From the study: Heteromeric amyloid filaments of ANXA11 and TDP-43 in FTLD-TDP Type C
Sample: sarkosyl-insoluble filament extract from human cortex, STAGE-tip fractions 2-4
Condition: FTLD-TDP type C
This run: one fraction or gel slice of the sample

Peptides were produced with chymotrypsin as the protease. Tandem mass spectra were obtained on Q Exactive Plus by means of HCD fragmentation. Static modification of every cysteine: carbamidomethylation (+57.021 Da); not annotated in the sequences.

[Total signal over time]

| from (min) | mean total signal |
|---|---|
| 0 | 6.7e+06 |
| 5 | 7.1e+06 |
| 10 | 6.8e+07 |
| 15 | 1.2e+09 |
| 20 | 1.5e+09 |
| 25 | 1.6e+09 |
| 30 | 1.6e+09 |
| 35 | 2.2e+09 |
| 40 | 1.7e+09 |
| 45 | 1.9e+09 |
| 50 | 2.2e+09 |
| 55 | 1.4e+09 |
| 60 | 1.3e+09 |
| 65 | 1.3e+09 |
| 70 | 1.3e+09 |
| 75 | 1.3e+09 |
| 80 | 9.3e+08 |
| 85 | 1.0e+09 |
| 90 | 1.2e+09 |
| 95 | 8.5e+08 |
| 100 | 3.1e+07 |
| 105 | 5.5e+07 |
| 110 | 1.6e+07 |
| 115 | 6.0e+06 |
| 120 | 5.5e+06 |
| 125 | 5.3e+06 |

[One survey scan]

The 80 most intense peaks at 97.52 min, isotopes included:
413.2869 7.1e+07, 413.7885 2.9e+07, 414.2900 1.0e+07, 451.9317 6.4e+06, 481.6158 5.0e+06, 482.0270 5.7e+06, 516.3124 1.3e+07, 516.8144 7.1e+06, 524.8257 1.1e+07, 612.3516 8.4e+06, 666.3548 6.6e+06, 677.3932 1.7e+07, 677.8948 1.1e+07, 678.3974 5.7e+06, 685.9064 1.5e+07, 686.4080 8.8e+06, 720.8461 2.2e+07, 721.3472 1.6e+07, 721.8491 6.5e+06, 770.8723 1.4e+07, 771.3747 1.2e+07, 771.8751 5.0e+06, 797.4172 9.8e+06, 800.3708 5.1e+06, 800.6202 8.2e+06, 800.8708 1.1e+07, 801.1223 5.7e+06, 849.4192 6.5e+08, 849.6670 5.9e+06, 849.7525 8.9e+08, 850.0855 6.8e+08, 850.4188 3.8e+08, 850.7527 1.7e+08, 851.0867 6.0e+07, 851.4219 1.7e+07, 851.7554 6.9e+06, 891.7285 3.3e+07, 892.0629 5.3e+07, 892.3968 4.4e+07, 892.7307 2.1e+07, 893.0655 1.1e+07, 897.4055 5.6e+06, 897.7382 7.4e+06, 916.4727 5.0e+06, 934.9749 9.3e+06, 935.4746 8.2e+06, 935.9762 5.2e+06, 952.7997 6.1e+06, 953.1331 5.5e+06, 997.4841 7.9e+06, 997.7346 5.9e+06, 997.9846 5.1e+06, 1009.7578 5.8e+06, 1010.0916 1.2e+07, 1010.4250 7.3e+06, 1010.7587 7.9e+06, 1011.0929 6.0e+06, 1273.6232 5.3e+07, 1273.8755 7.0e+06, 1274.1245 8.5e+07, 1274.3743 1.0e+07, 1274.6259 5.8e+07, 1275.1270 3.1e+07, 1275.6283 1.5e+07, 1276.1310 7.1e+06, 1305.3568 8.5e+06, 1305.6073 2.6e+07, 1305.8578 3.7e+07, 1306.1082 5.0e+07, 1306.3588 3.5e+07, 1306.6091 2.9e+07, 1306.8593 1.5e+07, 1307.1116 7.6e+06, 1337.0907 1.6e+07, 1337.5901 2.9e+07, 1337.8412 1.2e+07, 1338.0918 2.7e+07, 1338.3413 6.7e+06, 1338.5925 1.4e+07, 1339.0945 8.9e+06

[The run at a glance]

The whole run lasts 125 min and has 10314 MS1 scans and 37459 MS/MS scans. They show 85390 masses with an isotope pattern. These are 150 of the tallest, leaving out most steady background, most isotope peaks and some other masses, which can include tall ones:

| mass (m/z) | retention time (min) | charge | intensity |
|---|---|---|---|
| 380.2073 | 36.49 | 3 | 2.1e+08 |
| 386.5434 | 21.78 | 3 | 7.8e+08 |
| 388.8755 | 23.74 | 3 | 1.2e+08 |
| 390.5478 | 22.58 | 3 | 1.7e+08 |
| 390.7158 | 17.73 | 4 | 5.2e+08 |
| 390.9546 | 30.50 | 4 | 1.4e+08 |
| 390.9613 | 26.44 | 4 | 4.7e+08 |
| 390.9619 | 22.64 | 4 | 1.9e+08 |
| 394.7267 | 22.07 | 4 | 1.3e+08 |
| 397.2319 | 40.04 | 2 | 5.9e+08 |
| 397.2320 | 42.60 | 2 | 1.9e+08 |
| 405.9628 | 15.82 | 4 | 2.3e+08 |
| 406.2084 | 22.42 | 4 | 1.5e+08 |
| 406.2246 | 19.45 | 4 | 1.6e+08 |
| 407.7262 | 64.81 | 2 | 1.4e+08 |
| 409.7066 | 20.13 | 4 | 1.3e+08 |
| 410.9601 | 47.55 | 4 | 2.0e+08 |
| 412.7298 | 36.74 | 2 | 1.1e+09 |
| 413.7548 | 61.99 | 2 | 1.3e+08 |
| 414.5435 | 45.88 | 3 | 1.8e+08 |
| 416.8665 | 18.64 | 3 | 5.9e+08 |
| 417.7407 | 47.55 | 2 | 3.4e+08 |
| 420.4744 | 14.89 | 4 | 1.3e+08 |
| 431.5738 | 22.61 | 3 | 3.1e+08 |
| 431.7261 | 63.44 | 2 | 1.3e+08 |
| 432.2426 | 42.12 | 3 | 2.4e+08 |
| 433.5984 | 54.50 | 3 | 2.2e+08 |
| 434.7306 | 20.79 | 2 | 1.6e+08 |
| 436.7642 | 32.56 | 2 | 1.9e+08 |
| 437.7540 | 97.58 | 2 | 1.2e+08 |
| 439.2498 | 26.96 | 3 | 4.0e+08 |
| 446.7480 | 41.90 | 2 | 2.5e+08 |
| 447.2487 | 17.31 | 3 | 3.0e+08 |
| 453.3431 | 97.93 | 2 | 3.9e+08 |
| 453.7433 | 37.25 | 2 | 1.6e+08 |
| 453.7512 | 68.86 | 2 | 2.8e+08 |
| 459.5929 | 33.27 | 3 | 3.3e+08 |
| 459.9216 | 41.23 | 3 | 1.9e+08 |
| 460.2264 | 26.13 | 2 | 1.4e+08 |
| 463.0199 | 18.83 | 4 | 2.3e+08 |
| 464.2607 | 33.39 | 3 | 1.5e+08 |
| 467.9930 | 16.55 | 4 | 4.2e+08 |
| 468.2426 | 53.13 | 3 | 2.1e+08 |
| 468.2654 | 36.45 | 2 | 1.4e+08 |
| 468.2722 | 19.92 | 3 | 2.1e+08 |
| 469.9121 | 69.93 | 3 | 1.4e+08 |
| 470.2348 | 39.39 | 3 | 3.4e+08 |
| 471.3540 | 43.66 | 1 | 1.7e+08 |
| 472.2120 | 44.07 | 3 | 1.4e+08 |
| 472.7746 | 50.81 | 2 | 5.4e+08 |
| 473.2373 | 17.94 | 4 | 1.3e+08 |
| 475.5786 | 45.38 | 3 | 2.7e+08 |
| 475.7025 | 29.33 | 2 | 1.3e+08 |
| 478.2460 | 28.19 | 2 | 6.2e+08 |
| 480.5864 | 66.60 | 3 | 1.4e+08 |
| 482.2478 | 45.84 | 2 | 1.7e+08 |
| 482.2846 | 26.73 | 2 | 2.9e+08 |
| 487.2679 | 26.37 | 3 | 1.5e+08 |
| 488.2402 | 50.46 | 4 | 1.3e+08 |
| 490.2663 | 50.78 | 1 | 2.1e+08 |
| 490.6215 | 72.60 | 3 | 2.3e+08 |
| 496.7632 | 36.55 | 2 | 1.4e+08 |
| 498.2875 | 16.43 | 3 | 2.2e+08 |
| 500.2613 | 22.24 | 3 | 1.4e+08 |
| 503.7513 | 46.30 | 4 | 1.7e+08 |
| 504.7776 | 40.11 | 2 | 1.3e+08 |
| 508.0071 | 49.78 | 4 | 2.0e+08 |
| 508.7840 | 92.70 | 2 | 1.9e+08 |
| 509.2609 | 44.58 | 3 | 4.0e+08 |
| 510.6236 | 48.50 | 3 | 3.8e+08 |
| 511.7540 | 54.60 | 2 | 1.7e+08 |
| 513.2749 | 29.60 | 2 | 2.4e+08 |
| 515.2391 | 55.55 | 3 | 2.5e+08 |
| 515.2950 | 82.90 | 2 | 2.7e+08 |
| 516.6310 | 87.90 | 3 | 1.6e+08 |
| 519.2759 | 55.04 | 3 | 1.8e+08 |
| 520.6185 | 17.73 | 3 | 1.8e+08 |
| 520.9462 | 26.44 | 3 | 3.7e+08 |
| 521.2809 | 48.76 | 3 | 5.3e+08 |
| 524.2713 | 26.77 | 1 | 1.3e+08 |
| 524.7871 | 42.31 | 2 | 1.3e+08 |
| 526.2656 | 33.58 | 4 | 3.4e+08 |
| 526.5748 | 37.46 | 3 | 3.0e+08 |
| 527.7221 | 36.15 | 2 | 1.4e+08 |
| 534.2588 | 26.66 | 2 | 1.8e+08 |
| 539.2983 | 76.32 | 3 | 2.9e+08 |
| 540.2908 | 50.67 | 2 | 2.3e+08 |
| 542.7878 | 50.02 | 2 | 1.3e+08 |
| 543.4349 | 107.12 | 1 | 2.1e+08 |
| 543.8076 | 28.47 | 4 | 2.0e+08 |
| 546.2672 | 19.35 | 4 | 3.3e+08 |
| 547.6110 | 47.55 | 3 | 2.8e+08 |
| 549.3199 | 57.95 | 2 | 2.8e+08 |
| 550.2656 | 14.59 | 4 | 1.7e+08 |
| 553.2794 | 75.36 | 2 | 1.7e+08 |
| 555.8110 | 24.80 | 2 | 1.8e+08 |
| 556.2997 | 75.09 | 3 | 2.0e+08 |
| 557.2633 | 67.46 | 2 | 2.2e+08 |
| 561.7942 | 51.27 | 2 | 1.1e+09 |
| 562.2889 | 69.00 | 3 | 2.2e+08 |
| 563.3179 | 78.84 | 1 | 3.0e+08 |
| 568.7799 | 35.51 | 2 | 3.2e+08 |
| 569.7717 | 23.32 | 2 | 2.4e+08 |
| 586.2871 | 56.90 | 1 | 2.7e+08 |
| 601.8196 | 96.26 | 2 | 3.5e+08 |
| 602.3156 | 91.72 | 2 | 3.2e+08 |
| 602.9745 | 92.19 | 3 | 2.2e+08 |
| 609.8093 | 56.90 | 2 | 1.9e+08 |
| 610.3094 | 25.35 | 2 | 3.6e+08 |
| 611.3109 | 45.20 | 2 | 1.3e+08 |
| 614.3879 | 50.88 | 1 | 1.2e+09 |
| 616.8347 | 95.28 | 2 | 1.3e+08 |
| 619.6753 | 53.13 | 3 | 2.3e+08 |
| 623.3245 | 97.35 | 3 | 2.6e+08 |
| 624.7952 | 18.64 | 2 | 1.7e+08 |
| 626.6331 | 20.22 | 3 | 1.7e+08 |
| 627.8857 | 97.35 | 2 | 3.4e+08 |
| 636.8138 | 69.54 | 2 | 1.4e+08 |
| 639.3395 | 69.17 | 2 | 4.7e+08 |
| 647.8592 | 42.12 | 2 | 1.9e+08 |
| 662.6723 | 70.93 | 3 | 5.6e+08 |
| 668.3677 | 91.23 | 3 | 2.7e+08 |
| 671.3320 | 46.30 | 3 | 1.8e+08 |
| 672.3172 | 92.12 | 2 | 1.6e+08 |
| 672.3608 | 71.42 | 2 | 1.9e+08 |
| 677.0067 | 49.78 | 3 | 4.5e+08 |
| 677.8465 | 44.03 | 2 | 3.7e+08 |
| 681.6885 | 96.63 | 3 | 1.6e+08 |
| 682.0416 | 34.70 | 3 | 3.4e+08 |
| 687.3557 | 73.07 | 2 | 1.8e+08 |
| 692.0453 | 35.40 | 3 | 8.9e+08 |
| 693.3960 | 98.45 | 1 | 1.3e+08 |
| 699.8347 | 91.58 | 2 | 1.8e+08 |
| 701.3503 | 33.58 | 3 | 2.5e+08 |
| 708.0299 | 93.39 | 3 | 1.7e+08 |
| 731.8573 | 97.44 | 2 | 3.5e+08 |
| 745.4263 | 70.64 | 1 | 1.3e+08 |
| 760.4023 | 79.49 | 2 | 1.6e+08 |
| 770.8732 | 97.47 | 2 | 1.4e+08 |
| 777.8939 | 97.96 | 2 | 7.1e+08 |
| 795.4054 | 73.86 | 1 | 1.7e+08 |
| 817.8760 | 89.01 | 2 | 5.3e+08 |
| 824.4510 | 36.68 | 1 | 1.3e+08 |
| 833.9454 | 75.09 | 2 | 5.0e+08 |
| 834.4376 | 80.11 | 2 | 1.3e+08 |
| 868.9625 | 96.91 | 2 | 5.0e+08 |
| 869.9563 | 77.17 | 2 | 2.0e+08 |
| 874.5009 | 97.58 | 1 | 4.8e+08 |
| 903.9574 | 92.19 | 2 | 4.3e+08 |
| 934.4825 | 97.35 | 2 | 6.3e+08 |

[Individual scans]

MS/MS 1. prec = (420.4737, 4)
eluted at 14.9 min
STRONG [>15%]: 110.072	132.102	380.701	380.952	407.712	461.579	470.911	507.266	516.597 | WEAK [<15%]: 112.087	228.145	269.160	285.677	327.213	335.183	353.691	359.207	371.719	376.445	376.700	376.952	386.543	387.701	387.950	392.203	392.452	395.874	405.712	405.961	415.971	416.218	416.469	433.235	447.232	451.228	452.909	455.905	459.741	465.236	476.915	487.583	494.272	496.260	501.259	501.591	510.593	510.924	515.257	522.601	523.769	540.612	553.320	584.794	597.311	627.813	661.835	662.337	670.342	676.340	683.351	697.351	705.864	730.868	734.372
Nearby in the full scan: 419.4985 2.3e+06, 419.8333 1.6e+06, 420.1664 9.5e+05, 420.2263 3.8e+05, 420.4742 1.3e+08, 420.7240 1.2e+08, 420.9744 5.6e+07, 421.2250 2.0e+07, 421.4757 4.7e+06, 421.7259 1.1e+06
Peak assignments: y1+ at 132.102 | y2+ at 269.160 | y5+ at 494.272 | y8++ at 433.235 | b2+ at 228.145 | b3+ at 327.213 | b5++ at 285.677 | b7++ at 407.712 | b8++ at 451.228 | b9++ at 515.257 | b10+++ at 395.874 | b12++ at 670.342 | b12+++ at 447.232 | b13++ at 705.864 | b13+++ at 470.911 | b14+++ at 516.597 | b5-NH3+ at 553.320 | b10-NH3++ at 584.794 | b12-NH3++ at 661.835 | b13-NH3++ at 697.351 | precursor-H2O++++ at 415.971 | precursor-NH3++++ at 416.218 | immonium H at 110.072 | immonium R-NH3 at 112.087 | precursor-NH3++++ 13C at 416.469
Best hit: RAVSREDSQRPGAHL, 0.99
Protein: Heterogeneous nuclear ribonucleoprotein A1 (HNRNPA1, P09651) (or a close relative)

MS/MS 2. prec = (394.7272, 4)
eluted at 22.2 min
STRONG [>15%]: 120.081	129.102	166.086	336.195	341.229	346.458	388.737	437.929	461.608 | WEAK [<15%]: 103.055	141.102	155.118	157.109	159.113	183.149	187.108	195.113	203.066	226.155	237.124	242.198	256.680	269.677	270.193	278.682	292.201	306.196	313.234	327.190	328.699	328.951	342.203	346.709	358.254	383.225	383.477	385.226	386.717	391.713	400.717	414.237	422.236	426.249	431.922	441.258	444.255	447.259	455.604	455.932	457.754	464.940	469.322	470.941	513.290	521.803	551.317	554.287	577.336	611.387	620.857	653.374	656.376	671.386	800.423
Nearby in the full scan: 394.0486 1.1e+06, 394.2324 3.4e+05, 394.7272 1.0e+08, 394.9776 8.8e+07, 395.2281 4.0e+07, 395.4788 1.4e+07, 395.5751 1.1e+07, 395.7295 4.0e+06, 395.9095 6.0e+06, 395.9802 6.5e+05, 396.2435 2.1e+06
Peak assignments: y1+ at 166.086 | y2+ at 237.124 | y3+ at 336.195 | y5+ at 551.317 | y7++ at 388.737 | y10++ at 554.287 | b2+ at 270.193 | b3+ at 341.229 | b4+ at 469.322 | b5++ at 278.682 | b6+ at 671.386 | b7+ at 800.423 | b7++ at 400.717 | b9++ at 513.290 | b10++ at 577.336 | b10+++ at 385.226 | b11++ at 620.857 | b11+++ at 414.237 | b12+++ at 447.259 | b13+++ at 470.941 | y8-H2O++ at 444.255 | b5-H2O++ at 269.677 | b6-H2O+ at 653.374 | b6-H2O++ at 327.190 | b7-H2O++ at 391.713 | a2+ at 242.198 | a3+ at 313.234 | int SV-CO at 159.113 | int SV at 187.108 | int SD at 203.066 | int PK at 226.155 | int PKKSVA at 611.387 | immonium F at 120.081
Best hit: RLAKSDEPKKSVAF, 0.99
Protein: Histone H1.0 (H1-0, P07305)

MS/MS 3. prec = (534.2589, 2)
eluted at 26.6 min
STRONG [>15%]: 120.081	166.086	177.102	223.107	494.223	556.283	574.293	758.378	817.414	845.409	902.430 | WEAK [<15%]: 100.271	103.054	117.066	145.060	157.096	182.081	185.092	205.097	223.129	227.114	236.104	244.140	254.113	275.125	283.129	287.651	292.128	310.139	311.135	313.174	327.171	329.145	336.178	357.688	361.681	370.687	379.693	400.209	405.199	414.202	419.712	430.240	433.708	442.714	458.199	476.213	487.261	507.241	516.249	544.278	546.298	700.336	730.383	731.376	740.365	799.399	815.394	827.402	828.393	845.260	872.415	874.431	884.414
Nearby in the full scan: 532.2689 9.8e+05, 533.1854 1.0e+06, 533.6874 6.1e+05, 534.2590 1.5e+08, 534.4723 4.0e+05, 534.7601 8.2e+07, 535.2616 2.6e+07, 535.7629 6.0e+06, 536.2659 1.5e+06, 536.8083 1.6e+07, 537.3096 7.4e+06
Peak assignments: y1+ at 166.086 | y2+ at 223.107 | y3+ at 310.139 | y5+ at 494.223 | b2+ at 244.140 | b4+ at 430.240 | b5+ at 487.261 | b6+ at 574.293 | b6++ at 287.651 | b7++ at 336.178 | b8+ at 758.378 | b8++ at 379.693 | b9+ at 845.409 | b10+ at 902.430 | y2-H2O+ at 205.097 | y3-H2O+ at 292.128 | y5-H2O+ at 476.213 | b2-NH3+ at 227.114 | b6-H2O+ at 556.283 | b7-H2O++ at 327.171 | b8-H2O+ at 740.365 | b8-H2O++ at 370.687 | b9-H2O+ at 827.402 | b9-H2O++ at 414.202 | b10-H2O+ at 884.414 | b10-H2O++ at 442.714 | a6+ at 546.298 | a8+ at 730.383 | a9+ at 817.414 | a10+ at 874.431 | int SG-CO at 117.066 | int SG at 145.060 | int SP-CO at 157.096 | int SP at 185.092 | int SGSP at 329.145 | immonium F at 120.081
Best hit: SRVSGSPSSGF, 0.99
Protein: Neurofilament medium polypeptide (NEFM, P07197)

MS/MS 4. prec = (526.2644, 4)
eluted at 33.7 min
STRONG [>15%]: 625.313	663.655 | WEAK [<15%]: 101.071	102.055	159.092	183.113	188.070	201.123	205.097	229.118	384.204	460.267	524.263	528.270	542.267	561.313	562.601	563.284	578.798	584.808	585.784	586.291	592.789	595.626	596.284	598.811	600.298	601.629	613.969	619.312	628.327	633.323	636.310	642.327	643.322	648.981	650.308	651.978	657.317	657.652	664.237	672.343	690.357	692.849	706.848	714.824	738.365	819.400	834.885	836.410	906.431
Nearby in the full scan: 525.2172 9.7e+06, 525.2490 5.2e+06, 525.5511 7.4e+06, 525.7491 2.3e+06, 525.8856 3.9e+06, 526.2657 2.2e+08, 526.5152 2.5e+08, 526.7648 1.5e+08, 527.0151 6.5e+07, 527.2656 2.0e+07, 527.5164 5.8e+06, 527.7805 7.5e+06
Peak assignments: y1+ at 205.097 | y3+ at 460.267 | y4+ at 561.313 | y5+ at 690.357 | y6+ at 819.400 | y7+ at 906.431 | y12++ at 738.365 | y16+++ at 625.313 | y17+++ at 663.655 | b2+ at 229.118 | b11++ at 598.811 | b12++ at 642.327 | b13++ at 706.848 | b16+++ at 600.298 | b17+++ at 633.323 | y5-H2O+ at 672.343 | y14-NH3++ at 836.410 | a2+ at 201.123 | immonium Q at 101.071 | immonium E at 102.055 | immonium W at 159.092
Best hit: IDGQGRPRTSQSEETRVW, 0.99
Protein: Calcium/calmodulin-dependent protein kinase type II subunit beta (CAMK2B, Q13554) (or a close relative)

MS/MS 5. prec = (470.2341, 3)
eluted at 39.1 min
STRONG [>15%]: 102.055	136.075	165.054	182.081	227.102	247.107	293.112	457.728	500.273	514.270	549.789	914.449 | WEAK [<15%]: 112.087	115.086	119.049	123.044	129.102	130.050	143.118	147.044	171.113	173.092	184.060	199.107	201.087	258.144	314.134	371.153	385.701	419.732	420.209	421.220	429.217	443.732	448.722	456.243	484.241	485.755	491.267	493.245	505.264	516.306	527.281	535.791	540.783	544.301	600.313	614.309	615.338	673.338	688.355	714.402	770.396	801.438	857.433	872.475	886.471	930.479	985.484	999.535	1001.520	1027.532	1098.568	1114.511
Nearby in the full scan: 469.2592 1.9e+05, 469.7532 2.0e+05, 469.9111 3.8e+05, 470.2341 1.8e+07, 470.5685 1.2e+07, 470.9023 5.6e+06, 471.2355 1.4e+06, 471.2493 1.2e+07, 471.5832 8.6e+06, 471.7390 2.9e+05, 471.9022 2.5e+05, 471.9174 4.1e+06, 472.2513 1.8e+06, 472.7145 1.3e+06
Peak assignments: y1+ at 182.081 | b5+ at 544.301 | b7+ at 770.396 | b7++ at 385.701 | b8+ at 857.433 | b8++ at 429.217 | b9+ at 914.449 | b9++ at 457.728 | b10+ at 1027.532 | b10++ at 514.270 | b11+ at 1098.568 | b11++ at 549.789 | b12++ at 614.309 | y2-H2O+ at 293.112 | b8-H2O++ at 420.209 | b9-H2O++ at 448.722 | b10-H2O++ at 505.264 | b11-H2O++ at 540.783 | a5+ at 516.306 | a10+ at 999.535 | int GL-CO at 143.118 | int GL at 171.113 | int AE-CO at 173.092 | int PE-CO at 199.107 | int AE at 201.087 | int PE at 227.102 | int SGL at 258.144 | int PES at 314.134 | int PESG at 371.153 | int PESGL at 484.241 | immonium E at 102.055 | immonium R-NH3 at 112.087 | immonium Y at 136.075
Best hit: RKMGAPESGLAEY, 0.99
Protein: Ferritin heavy chain (FTH1, P02794)

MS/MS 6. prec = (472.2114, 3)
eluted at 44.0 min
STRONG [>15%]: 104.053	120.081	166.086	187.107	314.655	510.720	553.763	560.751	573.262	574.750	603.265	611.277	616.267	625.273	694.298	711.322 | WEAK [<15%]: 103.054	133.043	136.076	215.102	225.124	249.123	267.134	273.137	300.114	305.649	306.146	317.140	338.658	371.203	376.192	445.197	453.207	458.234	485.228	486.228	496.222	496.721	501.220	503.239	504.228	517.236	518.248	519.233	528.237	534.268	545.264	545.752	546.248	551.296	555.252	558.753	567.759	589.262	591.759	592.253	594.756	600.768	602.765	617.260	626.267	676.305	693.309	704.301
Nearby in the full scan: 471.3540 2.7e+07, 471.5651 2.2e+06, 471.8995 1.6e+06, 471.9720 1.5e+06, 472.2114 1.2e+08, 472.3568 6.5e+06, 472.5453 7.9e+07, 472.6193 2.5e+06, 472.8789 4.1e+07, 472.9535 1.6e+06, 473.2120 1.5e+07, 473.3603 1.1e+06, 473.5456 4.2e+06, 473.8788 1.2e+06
Peak assignments: y1+ at 166.086 | y2+ at 267.134 | y4+ at 551.296 | y5+ at 711.322 | y9++ at 600.768 | b2+ at 215.102 | b3+ at 371.203 | b4+ at 486.228 | b5+ at 573.262 | b6+ at 704.301 | b8++ at 510.720 | b9++ at 574.750 | b10++ at 625.273 | y2-H2O+ at 249.123 | y4-NH3+ at 534.268 | y5-H2O+ at 693.309 | y5-NH3+ at 694.298 | y9-H2O++ at 591.759 | y9-NH3++ at 592.253 | b5-H2O+ at 555.252 | b10-H2O++ at 616.267 | a2+ at 187.107 | a4+ at 458.234 | a5+ at 545.264 | a6+ at 676.305 | int CR at 317.140 | int CRQ at 445.197 | int CRQT at 546.248 | immonium M at 104.053 | immonium F at 120.081 | immonium C(cam) at 133.043
Best hit: DVRDSMCRQTF, 0.99
Protein: Guanine nucleotide-binding protein G(I)/G(S)/G(T) subunit beta-2 (GNB2, P62879)

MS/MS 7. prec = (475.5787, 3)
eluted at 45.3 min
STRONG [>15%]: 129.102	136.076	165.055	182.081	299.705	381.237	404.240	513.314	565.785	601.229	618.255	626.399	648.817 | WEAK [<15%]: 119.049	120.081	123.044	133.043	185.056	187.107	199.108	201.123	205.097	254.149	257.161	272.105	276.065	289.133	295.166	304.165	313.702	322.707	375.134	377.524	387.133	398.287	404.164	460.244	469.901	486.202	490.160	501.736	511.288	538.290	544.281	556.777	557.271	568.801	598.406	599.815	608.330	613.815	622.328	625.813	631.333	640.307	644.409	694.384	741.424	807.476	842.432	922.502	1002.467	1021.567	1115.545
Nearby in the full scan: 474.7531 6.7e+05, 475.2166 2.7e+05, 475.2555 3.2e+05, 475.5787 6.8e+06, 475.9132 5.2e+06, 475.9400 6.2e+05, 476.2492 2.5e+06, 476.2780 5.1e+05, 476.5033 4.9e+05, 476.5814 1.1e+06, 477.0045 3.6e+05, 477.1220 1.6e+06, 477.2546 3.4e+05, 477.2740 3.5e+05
Peak assignments: y1+ at 182.081 | y2+ at 295.166 | y4+ at 538.290 | y5+ at 694.384 | y6+ at 807.476 | y6++ at 404.240 | y7+ at 922.502 | y8+ at 1021.567 | y8++ at 511.288 | y9++ at 568.801 | y10++ at 648.817 | b2+ at 289.133 | b3+ at 404.164 | b5+ at 618.255 | b9++ at 565.785 | b10++ at 622.328 | y10-NH3++ at 640.307 | b2-NH3+ at 272.105 | b3-NH3+ at 387.133 | b4-NH3+ at 486.202 | b5-NH3+ at 601.229 | b9-H2O++ at 556.777 | b9-NH3++ at 557.271 | b10-NH3++ at 613.815 | precursor-NH3+++ at 469.901 | int CD at 276.065 | int CDV at 375.134 | int IRK at 398.287 | int CDVD at 490.160 | int DIRK at 513.314 | immonium C(cam) at 133.043 | immonium Y at 136.076
Best hit: KCDVDIRKDLY, 0.99
Protein: Actin, cytoplasmic 1 (ACTB, P60709) (or a close relative)

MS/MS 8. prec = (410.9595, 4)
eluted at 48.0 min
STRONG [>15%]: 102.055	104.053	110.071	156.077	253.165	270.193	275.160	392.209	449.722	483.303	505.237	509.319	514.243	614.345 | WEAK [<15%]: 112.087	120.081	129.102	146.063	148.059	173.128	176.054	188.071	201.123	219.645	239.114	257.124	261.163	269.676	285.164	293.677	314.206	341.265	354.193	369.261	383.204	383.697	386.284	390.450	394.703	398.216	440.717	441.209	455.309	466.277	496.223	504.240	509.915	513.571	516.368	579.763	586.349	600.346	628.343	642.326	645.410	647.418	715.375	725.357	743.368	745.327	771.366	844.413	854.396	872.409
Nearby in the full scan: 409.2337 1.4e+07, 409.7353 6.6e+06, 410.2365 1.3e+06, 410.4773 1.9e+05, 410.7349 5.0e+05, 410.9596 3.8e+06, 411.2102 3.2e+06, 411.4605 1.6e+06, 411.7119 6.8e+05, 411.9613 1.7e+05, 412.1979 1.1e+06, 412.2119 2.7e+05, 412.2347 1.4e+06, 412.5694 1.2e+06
Peak assignments: y1+ at 156.077 | y2+ at 257.124 | y6++ at 392.209 | y7++ at 449.722 | y8++ at 514.243 | y9++ at 579.763 | y12+++ at 509.915 | b2+ at 270.193 | b3+ at 369.261 | b4+ at 483.303 | b5+ at 614.345 | y2-H2O+ at 239.114 | y6-H2O++ at 383.204 | y6-NH3++ at 383.697 | y7-H2O++ at 440.717 | y7-NH3++ at 441.209 | y8-H2O++ at 505.237 | b2-NH3+ at 253.165 | b4-NH3+ at 466.277 | a3+ at 341.265 | a4+ at 455.309 | a5+ at 586.349 | immonium E at 102.055 | immonium M at 104.053 | immonium H at 110.071 | immonium R-NH3 at 112.087
Best hit: IRVNMEDLREQTH, 0.99
Protein: Septin-11 (SEPTIN11, Q9NVA2) (or a close relative)

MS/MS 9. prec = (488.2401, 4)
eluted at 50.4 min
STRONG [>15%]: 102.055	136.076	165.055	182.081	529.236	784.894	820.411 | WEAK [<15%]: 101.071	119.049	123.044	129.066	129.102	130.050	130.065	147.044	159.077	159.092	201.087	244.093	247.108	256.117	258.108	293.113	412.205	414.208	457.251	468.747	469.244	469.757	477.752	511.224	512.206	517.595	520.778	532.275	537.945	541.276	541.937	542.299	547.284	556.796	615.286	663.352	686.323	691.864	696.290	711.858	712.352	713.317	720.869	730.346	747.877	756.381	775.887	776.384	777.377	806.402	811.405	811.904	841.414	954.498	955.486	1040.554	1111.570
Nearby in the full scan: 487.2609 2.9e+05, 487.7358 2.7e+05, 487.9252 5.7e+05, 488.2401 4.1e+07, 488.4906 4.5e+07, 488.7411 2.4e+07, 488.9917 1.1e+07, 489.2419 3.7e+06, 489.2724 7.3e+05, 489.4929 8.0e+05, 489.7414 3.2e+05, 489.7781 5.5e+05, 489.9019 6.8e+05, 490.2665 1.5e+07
Peak assignments: y1+ at 182.081 | b2+ at 258.108 | b3+ at 414.208 | b4+ at 529.236 | b6+ at 713.317 | b7+ at 841.414 | b8+ at 954.498 | b8++ at 477.752 | b11++ at 663.352 | b12++ at 720.869 | b13++ at 756.381 | b14++ at 784.894 | b15++ at 820.411 | y2-H2O+ at 293.113 | b4-H2O+ at 511.224 | b4-NH3+ at 512.206 | b4-H2O++ at 256.117 | b6-NH3+ at 696.290 | b7-H2O++ at 412.205 | b8-H2O++ at 468.747 | b8-NH3++ at 469.244 | b12-H2O++ at 711.858 | b12-NH3++ at 712.352 | b13-NH3++ at 747.877 | b14-H2O++ at 775.887 | b14-NH3++ at 776.384 | b15-H2O++ at 811.405 | b15-NH3++ at 811.904 | a1+ at 101.071 | int AG at 129.066 | int AE at 201.087 | int GDA at 244.093 | immonium E at 102.055 | immonium Y at 136.076 | immonium W at 159.092
Best hit: QERDPSKIKWGDAGAEY, 0.99
Protein: Glyceraldehyde-3-phosphate dehydrogenase (GAPDH, P04406)

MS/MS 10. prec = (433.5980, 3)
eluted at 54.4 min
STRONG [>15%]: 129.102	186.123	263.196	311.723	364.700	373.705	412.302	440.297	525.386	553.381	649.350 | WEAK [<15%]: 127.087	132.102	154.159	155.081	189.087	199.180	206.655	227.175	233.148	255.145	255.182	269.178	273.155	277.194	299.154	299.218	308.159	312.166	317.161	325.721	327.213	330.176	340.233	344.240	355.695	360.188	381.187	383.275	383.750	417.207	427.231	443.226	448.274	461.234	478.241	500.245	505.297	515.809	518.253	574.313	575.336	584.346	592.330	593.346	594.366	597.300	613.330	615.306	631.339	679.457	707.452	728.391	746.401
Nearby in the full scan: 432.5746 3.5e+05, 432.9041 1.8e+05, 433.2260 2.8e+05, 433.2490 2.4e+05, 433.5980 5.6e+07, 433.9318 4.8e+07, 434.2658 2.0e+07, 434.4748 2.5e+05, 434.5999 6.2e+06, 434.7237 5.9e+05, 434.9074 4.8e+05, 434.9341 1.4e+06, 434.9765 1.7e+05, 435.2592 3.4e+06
Peak assignments: y1+ at 132.102 | y2+ at 233.148 | y4+ at 448.274 | y5+ at 505.297 | y6+ at 592.330 | y7+ at 649.350 | y8+ at 746.401 | y8++ at 373.705 | y12++ at 593.346 | b2+ at 227.175 | b3+ at 383.275 | b4+ at 440.297 | b5+ at 553.381 | b5++ at 277.194 | b6++ at 325.721 | b7+ at 707.452 | b12++ at 584.346 | y6-H2O+ at 574.313 | y7-H2O+ at 631.339 | y8-H2O+ at 728.391 | y8-H2O++ at 364.700 | b12-H2O++ at 575.336 | a2+ at 199.180 | a4+ at 412.302 | a5+ at 525.386 | a7+ at 679.457 | int PG-CO at 127.087 | int PG at 155.081 | int GK at 186.123 | int ST at 189.087 | int SGK-H2O at 255.145 | int SGK at 273.155 | int LRG at 327.213 | int GSGK at 330.176 | int SGKS at 360.188 | int PGSGK at 427.231
Best hit: ILRGLPGSGKSTL, 0.99
Protein: 2',3'-cyclic-nucleotide 3'-phosphodiesterase (CNP, P09543)

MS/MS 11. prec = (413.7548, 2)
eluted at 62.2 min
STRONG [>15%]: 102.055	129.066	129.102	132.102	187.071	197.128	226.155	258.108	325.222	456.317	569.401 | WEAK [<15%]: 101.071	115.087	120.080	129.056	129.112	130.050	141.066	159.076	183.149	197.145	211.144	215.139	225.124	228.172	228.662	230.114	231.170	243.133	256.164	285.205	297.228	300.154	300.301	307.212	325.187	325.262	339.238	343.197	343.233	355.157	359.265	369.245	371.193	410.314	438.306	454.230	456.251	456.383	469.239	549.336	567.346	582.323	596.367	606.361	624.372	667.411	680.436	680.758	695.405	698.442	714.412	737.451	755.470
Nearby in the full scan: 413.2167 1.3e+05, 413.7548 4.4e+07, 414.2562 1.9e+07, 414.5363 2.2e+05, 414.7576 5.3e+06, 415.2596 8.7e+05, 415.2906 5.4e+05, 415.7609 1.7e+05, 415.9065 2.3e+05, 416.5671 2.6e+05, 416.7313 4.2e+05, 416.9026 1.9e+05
Peak assignments: y1+ at 132.102 | y2+ at 231.170 | y3+ at 359.265 | y4+ at 456.317 | y4++ at 228.662 | y5+ at 569.401 | y5++ at 285.205 | y6+ at 698.442 | y7+ at 755.470 | b2+ at 129.066 | b3+ at 258.108 | b4+ at 371.193 | b7+ at 695.405 | y4-H2O+ at 438.306 | y6-H2O+ at 680.436 | y7-H2O+ at 737.451 | a2+ at 101.071 | a3+ at 230.114 | a4+ at 343.197 | a7+ at 667.411 | int GE-CO at 159.076 | int IP-CO at 183.149 | int GE at 187.071 | int IP at 211.144 | int EI-CO at 215.139 | int EI-H2O at 225.124 | int PK at 226.155 | int KV at 228.172 | int EI at 243.133 | int GEI at 300.154 | int PKV at 325.222 | int IPK at 339.238 | immonium E at 102.055
Best hit: AGEIPKVL, 0.99
Protein: AP-2 complex subunit alpha-2 (AP2A2, O94973)

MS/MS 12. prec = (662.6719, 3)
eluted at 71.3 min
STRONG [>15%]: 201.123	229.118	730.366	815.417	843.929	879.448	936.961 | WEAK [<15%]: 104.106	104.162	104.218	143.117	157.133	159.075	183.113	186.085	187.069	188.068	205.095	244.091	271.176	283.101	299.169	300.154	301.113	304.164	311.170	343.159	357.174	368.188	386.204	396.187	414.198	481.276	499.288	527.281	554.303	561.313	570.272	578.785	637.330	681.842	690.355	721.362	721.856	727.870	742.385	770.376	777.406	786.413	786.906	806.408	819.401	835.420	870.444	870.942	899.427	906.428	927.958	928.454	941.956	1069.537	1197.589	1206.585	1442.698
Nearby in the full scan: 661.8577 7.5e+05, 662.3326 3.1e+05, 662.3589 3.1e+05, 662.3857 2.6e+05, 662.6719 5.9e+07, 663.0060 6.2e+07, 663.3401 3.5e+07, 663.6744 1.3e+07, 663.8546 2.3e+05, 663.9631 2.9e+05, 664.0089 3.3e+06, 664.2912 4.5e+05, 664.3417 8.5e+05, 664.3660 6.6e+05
Peak assignments: y1+ at 205.095 | y2+ at 304.164 | y4+ at 561.313 | y5+ at 690.355 | y6+ at 819.401 | y7+ at 906.428 | y11++ at 681.842 | y12++ at 730.366 | y13++ at 786.906 | y14++ at 815.417 | y15++ at 843.929 | y16++ at 879.448 | y17++ at 936.961 | b2+ at 229.118 | b3+ at 300.154 | b4+ at 357.174 | b5+ at 414.198 | b6+ at 527.281 | y12-NH3+ at 1442.698 | y12-H2O++ at 721.362 | y12-NH3++ at 721.856 | y14-H2O++ at 806.408 | y15-NH3++ at 835.420 | y16-H2O++ at 870.444 | y16-NH3++ at 870.942 | y17-H2O++ at 927.958 | y17-NH3++ at 928.454 | b5-H2O+ at 396.187 | a2+ at 201.123 | a5+ at 386.204 | a6+ at 499.288 | int DA-CO at 159.075 | int AGG at 186.085 | int DA at 187.069 | int DAG at 244.091 | int AGGI at 299.169 | int DAGG at 301.113 | int PRTAQ at 554.303
Best hit: LDAGGIPRTAQSEETRVW, 0.99
Protein: Calcium/calmodulin-dependent protein kinase type II subunit alpha (CAMK2A, Q9UQM7)

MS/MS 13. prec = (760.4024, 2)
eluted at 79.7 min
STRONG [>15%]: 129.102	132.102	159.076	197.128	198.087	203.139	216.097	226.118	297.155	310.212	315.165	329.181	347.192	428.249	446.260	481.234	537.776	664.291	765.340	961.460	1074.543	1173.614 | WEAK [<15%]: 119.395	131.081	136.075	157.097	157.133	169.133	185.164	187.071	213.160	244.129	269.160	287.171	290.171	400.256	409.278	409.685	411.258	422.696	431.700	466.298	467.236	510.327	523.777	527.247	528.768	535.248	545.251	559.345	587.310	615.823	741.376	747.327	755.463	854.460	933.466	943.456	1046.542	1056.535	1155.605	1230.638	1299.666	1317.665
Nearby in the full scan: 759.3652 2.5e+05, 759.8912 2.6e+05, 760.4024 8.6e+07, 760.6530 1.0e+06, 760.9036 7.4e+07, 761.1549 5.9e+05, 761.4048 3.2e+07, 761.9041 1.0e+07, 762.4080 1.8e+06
Peak assignments: y1+ at 132.102 | y2+ at 203.139 | y3+ at 290.171 | y4+ at 347.192 | y5+ at 446.260 | y6+ at 559.345 | y8+ at 755.463 | b5+ at 535.248 | b6+ at 664.291 | b7+ at 765.340 | b8++ at 431.700 | b9+ at 961.460 | b9++ at 481.234 | b10+ at 1074.543 | b10++ at 537.776 | b11+ at 1173.614 | b11++ at 587.310 | b12+ at 1230.638 | b12++ at 615.823 | b13+ at 1317.665 | y4-H2O+ at 329.181 | y5-H2O+ at 428.249 | b7-H2O+ at 747.327 | b8-H2O++ at 422.696 | b9-H2O+ at 943.456 | b10-H2O+ at 1056.535 | b10-H2O++ at 528.768 | b11-H2O+ at 1155.605 | b13-H2O+ at 1299.666 | a9+ at 933.466 | int VG-CO at 129.102 | int SA-CO at 131.081 | int VG at 157.097 | int SA at 159.076 | int PV-CO at 169.133 | int VI-CO at 185.164 | int GE at 187.071 | int PV at 197.128 | int GSA-H2O at 198.087 | int VI at 213.160 | int GSA at 216.097 | int VGS-H2O at 226.118 | int VGS at 244.129 | int KGE-H2O at 297.155 | int PVI at 310.212 | int KGE at 315.165 | int PVIV at 409.278 | int TPVI at 411.258 | int PVIVG at 466.298 | immonium Y at 136.075
Best hit: GYKGEETPVIVGSAL, 0.99
Protein: Elongation factor Tu, mitochondrial (TUFM, P49411)

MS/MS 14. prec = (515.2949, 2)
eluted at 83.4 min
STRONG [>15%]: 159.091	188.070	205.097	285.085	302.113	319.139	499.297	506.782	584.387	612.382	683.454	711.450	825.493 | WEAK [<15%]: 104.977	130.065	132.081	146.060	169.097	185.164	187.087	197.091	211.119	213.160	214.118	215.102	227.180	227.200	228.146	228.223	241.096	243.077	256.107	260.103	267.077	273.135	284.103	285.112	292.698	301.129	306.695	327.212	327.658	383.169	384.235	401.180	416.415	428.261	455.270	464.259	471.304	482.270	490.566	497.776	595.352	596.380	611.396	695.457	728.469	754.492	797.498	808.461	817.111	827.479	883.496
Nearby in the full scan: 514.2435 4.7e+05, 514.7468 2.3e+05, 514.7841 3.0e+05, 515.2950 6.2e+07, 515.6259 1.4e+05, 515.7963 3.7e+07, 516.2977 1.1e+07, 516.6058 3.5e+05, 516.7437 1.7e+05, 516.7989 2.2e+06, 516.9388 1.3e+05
Peak assignments: y1+ at 205.097 | y2+ at 319.139 | b2+ at 228.146 | b3+ at 327.212 | b4+ at 428.261 | b5+ at 499.297 | b6+ at 612.382 | b6++ at 306.695 | b7+ at 711.450 | b8+ at 825.493 | y1-H2O+ at 187.087 | y2-H2O+ at 301.129 | y2-NH3+ at 302.113 | y3-NH3+ at 401.180 | b2-NH3+ at 211.119 | b5-NH3+ at 482.270 | b6-NH3+ at 595.352 | b8-NH3+ at 808.461 | a5+ at 471.304 | a6+ at 584.387 | a7+ at 683.454 | a8+ at 797.498 | precursor-NH3++ at 506.782 | int LV-CO at 185.164 | int LV at 213.160 | int VN at 214.118 | immonium W at 159.091
Best hit: ARVTALVNW, 0.99
Protein: Chymotrypsinogen A (P00766, Bos taurus), a common contaminant

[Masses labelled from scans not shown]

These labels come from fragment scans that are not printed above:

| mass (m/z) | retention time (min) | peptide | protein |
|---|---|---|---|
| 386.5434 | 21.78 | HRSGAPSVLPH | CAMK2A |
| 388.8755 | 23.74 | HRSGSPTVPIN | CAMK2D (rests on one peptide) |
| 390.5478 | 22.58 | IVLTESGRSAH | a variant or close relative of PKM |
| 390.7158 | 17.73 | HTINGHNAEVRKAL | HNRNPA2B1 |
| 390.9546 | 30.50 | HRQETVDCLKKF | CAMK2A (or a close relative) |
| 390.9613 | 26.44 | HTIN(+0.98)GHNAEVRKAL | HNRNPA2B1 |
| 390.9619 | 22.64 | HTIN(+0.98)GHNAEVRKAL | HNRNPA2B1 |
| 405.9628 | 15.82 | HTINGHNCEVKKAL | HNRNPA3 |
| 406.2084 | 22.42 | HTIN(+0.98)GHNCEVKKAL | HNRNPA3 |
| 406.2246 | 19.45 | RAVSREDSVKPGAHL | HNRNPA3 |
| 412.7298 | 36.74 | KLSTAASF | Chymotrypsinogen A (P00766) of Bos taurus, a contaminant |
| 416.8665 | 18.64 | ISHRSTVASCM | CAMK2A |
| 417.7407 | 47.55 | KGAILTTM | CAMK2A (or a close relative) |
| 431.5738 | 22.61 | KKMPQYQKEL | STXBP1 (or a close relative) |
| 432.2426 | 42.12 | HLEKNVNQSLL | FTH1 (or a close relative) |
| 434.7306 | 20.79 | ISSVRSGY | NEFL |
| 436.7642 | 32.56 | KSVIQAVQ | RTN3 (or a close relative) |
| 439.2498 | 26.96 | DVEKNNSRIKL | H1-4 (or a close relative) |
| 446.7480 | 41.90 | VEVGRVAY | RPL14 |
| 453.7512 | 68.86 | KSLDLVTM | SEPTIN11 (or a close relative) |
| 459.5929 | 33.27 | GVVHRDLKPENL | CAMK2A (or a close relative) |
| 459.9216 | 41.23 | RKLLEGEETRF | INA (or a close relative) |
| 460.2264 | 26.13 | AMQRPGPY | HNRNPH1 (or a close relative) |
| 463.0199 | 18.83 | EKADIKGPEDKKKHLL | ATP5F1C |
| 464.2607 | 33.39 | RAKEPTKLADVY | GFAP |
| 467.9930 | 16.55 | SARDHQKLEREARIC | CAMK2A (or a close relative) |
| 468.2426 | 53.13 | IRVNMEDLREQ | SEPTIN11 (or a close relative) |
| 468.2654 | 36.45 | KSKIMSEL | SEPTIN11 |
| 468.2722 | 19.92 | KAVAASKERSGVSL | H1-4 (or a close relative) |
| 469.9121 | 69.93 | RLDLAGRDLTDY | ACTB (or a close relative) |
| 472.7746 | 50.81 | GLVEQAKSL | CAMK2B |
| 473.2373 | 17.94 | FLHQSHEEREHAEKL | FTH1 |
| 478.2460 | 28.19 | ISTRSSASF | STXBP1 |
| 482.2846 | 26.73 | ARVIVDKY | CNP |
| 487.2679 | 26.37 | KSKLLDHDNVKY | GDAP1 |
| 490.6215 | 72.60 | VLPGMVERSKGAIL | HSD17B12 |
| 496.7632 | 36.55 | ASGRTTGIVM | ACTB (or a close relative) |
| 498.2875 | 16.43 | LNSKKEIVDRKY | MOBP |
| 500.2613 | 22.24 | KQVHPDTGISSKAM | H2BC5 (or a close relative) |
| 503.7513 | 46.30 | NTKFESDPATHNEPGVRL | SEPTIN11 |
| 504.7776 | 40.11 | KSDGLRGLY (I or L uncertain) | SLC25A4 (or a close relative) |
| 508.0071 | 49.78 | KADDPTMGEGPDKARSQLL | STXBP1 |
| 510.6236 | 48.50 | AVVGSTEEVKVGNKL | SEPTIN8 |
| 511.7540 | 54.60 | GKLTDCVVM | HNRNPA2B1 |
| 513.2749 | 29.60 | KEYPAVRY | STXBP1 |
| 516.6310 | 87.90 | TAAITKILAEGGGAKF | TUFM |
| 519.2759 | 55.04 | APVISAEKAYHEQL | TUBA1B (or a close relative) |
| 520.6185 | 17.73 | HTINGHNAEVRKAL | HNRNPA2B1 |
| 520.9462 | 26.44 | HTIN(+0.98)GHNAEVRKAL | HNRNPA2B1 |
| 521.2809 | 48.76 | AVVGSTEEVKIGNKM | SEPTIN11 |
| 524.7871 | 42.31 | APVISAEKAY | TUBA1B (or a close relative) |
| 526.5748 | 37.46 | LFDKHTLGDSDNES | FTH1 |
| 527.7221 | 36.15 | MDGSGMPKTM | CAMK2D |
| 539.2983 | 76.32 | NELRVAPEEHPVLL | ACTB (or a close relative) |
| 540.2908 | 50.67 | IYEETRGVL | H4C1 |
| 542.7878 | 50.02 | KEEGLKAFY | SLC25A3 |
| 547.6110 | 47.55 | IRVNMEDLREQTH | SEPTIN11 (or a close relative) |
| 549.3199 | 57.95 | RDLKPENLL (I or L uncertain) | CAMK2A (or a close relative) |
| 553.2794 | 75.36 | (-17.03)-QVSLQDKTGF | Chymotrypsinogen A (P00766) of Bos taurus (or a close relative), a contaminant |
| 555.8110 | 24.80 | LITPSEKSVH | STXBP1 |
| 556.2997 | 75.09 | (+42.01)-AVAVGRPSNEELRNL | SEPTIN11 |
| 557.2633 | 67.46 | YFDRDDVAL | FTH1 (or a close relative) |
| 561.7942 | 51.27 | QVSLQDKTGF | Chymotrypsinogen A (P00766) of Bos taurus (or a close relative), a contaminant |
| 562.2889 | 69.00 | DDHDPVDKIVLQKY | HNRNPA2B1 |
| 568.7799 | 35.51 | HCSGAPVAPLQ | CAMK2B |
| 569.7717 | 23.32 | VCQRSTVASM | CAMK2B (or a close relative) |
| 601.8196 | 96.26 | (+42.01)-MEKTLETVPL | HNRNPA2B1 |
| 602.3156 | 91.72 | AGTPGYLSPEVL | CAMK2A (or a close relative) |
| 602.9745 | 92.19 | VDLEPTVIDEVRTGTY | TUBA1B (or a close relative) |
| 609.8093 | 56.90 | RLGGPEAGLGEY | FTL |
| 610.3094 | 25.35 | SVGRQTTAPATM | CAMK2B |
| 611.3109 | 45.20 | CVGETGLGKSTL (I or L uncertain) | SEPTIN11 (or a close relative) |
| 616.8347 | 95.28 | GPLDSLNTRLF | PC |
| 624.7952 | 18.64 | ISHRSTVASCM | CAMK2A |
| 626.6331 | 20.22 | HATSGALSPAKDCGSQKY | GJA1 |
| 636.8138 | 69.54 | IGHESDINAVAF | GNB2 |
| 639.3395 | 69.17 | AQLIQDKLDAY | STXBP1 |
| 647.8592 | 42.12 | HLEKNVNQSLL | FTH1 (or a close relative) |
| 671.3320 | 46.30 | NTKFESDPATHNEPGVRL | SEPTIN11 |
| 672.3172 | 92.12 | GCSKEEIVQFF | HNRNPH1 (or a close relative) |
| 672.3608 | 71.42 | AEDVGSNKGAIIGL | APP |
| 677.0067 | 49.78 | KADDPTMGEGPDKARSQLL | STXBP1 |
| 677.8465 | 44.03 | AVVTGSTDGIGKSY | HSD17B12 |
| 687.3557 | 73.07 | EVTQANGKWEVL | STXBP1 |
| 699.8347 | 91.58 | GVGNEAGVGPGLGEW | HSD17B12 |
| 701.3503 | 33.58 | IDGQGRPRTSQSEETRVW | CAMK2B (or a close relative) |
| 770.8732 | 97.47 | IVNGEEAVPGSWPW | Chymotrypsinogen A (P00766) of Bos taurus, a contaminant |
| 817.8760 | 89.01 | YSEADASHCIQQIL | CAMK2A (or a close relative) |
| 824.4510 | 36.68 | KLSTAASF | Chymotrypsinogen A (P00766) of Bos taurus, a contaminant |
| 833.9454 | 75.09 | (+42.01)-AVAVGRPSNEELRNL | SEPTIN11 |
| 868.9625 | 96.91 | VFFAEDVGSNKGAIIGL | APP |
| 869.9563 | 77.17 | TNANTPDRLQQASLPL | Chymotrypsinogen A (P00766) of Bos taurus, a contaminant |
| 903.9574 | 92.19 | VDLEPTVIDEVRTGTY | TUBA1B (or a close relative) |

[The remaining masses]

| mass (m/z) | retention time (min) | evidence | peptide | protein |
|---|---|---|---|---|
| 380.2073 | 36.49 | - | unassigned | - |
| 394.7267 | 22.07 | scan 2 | RLAKSDEPKKSVAF | H1-0 |
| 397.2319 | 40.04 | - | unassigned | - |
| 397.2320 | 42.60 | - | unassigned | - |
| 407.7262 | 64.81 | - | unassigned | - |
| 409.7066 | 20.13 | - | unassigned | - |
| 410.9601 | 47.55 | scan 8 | IRVNMEDLREQTH | SEPTIN11 (or a close relative) |
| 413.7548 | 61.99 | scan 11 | AGEIPKVL | AP2A2 |
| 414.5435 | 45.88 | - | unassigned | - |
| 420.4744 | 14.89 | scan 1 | RAVSREDSQRPGAHL | HNRNPA1 (or a close relative) |
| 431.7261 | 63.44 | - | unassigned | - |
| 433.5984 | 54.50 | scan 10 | ILRGLPGSGKSTL | CNP |
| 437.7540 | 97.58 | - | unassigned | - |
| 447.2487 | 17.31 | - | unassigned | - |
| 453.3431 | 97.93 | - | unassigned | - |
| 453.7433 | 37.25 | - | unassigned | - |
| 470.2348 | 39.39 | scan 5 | RKMGAPESGLAEY | FTH1 |
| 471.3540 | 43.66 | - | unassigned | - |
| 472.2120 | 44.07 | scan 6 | DVRDSMCRQTF | GNB2 |
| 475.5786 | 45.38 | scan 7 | KCDVDIRKDLY | ACTB (or a close relative) |
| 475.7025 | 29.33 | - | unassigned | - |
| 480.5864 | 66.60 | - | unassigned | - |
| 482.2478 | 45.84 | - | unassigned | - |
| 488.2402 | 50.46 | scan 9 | QERDPSKIKWGDAGAEY | GAPDH |
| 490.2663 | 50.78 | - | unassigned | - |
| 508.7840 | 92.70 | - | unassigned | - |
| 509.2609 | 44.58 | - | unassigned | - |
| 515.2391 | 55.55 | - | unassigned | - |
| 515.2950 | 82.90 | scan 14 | ARVTALVNW | Chymotrypsinogen A (P00766) of Bos taurus, a contaminant |
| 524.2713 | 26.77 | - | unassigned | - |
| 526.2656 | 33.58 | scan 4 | IDGQGRPRTSQSEETRVW | CAMK2B (or a close relative) |
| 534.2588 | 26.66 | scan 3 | SRVSGSPSSGF | NEFM |
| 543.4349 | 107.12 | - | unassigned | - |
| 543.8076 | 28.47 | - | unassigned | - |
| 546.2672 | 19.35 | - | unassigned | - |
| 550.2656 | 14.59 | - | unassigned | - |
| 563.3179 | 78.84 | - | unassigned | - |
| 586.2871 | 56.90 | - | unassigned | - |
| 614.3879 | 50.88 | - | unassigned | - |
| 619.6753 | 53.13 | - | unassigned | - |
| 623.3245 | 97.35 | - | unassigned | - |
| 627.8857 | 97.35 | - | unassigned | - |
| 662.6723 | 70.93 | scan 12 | LDAGGIPRTAQSEETRVW | CAMK2A |
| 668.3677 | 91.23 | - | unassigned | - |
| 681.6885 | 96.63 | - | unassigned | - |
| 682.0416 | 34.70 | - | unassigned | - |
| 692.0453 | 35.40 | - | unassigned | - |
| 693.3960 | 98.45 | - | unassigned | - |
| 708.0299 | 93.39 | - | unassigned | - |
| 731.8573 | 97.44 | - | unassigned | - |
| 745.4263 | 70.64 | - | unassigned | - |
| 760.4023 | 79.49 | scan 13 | GYKGEETPVIVGSAL | TUFM |
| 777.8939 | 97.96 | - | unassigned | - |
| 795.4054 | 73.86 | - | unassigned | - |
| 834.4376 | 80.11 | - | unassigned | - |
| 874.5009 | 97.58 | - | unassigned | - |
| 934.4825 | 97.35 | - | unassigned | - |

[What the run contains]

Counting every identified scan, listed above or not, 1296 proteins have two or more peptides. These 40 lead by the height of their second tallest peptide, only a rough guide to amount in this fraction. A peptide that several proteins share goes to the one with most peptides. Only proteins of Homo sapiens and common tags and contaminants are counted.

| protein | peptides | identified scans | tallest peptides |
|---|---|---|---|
| Chymotrypsinogen A (P00766, Bos taurus), a common contaminant | 58 | 169 | 1.1e+09 1.1e+09 2.7e+08 |
| Calcium/calmodulin-dependent protein kinase type II subunit alpha (CAMK2A, Q9UQM7) | 101 | 244 | 7.8e+08 6.5e+08 5.9e+08 |
| Septin-11 (SEPTIN11, Q9NVA2) | 71 | 178 | 5.3e+08 5.0e+08 2.8e+08 |
| Syntaxin-binding protein 1 (STXBP1, P61764) | 77 | 210 | 6.2e+08 4.7e+08 4.5e+08 |
| Histone H1.4 (H1-4, P10412) (or a close relative) | 19 | 46 | 6.3e+08 4.0e+08 2.1e+08 |
| Calcium/calmodulin-dependent protein kinase type II subunit beta (CAMK2B, Q13554) | 40 | 99 | 5.4e+08 3.6e+08 3.4e+08 |
| Heterogeneous nuclear ribonucleoproteins A2/B1 (HNRNPA2B1, P22626) | 53 | 225 | 5.2e+08 3.5e+08 2.2e+08 |
| Ferritin heavy chain (FTH1, P02794) | 35 | 159 | 3.4e+08 3.0e+08 2.4e+08 |
| Actin, cytoplasmic 1 (ACTB, P60709) (or a close relative) | 50 | 117 | 2.9e+08 2.7e+08 1.4e+08 |
| Very-long-chain 3-oxoacyl-CoA reductase (HSD17B12, Q53GQ0) | 31 | 62 | 3.7e+08 2.3e+08 1.8e+08 |
| 2',3'-cyclic-nucleotide 3'-phosphodiesterase (CNP, P09543) | 77 | 198 | 2.9e+08 2.2e+08 2.2e+08 |
| Amyloid-beta precursor protein (APP, P05067) | 21 | 74 | 5.0e+08 1.9e+08 1.2e+08 |
| Tubulin alpha-1B chain (TUBA1B, P68363) (or a close relative) | 52 | 84 | 4.3e+08 1.8e+08 1.3e+08 |
| Elongation factor Tu, mitochondrial (TUFM, P49411) | 44 | 94 | 1.6e+08 1.6e+08 8.6e+07 |
| Heterogeneous nuclear ribonucleoprotein A3 (HNRNPA3, P51991) | 36 | 80 | 2.3e+08 1.6e+08 7.5e+07 |
| Heterogeneous nuclear ribonucleoprotein H (HNRNPH1, P31943) | 42 | 83 | 1.6e+08 1.4e+08 1.0e+08 |
| Guanine nucleotide-binding protein G(I)/G(S)/G(T) subunit beta-2 (GNB2, P62879) | 15 | 31 | 1.4e+08 1.4e+08 3.7e+07 |
| Heterogeneous nuclear ribonucleoprotein A1 (HNRNPA1, P09651) | 26 | 58 | 2.1e+08 1.3e+08 9.4e+07 |
| Ganglioside-induced differentiation-associated protein 1 (GDAP1, Q8TB36) | 25 | 51 | 1.5e+08 1.2e+08 7.7e+07 |
| AP-2 complex subunit alpha-1 (AP2A1, O95782) | 67 | 113 | 1.1e+08 1.1e+08 9.3e+07 |
| Ferritin light chain (FTL, P02792) | 22 | 53 | 1.9e+08 1.1e+08 8.2e+07 |
| Guanine nucleotide-binding protein G(I)/G(S)/G(T) subunit beta-1 (GNB1, P62873) | 25 | 44 | 1.2e+08 1.1e+08 5.0e+07 |
| Histone H4 (H4C1, P62805) | 11 | 40 | 2.3e+08 1.1e+08 5.9e+07 |
| Solute carrier family 25 member 3 (SLC25A3, Q00325) | 39 | 64 | 1.3e+08 9.9e+07 9.6e+07 |
| Neurofilament medium polypeptide (NEFM, P07197) | 22 | 36 | 1.8e+08 9.2e+07 7.9e+07 |
| Myelin-associated oligodendrocyte basic protein (MOBP, Q13875) | 10 | 27 | 2.2e+08 9.2e+07 6.9e+07 |
| Septin-8 (SEPTIN8, Q92599) | 38 | 83 | 3.8e+08 9.1e+07 5.1e+07 |
| Heterogeneous nuclear ribonucleoprotein U (HNRNPU, Q00839) | 32 | 43 | 9.1e+07 8.8e+07 4.7e+07 |
| Succinate--CoA ligase [ADP/GDP-forming] subunit alpha, mitochondrial (SUCLG1, P53597) | 25 | 39 | 9.0e+07 8.5e+07 4.4e+07 |
| Peroxisomal multifunctional enzyme type 2 (HSD17B4, P51659) | 54 | 104 | 8.6e+07 8.3e+07 4.5e+07 |
| ER lumen protein-retaining receptor 1 (KDELR1, P24390) | 11 | 16 | 9.5e+07 8.0e+07 1.3e+07 |
| Pyruvate carboxylase, mitochondrial (PC, P11498) | 48 | 77 | 1.3e+08 7.8e+07 5.6e+07 |
| Histone H1.0 (H1-0, P07305) | 7 | 18 | 1.3e+08 7.8e+07 5.8e+06 |
| Large ribosomal subunit protein eL14 (RPL14, P50914) | 13 | 26 | 2.5e+08 7.7e+07 7.6e+07 |
| AP-2 complex subunit alpha-2 (AP2A2, O94973) | 35 | 59 | 1.3e+08 7.4e+07 6.5e+07 |
| ATP synthase F(1) complex subunit gamma, mitochondrial (ATP5F1C, P36542) | 30 | 70 | 2.3e+08 7.2e+07 5.7e+07 |
| Creatine kinase B-type (CKB, P12277) | 40 | 72 | 1.2e+08 7.1e+07 5.2e+07 |
| V-type proton ATPase subunit D (ATP6V1D, Q9Y5K8) | 24 | 53 | 1.0e+08 6.8e+07 4.5e+07 |
| Alpha-internexin (INA, Q16352) | 34 | 55 | 1.9e+08 6.7e+07 5.3e+07 |
| Fascin (FSCN1, Q16658) | 27 | 47 | 7.4e+07 6.6e+07 4.6e+07 |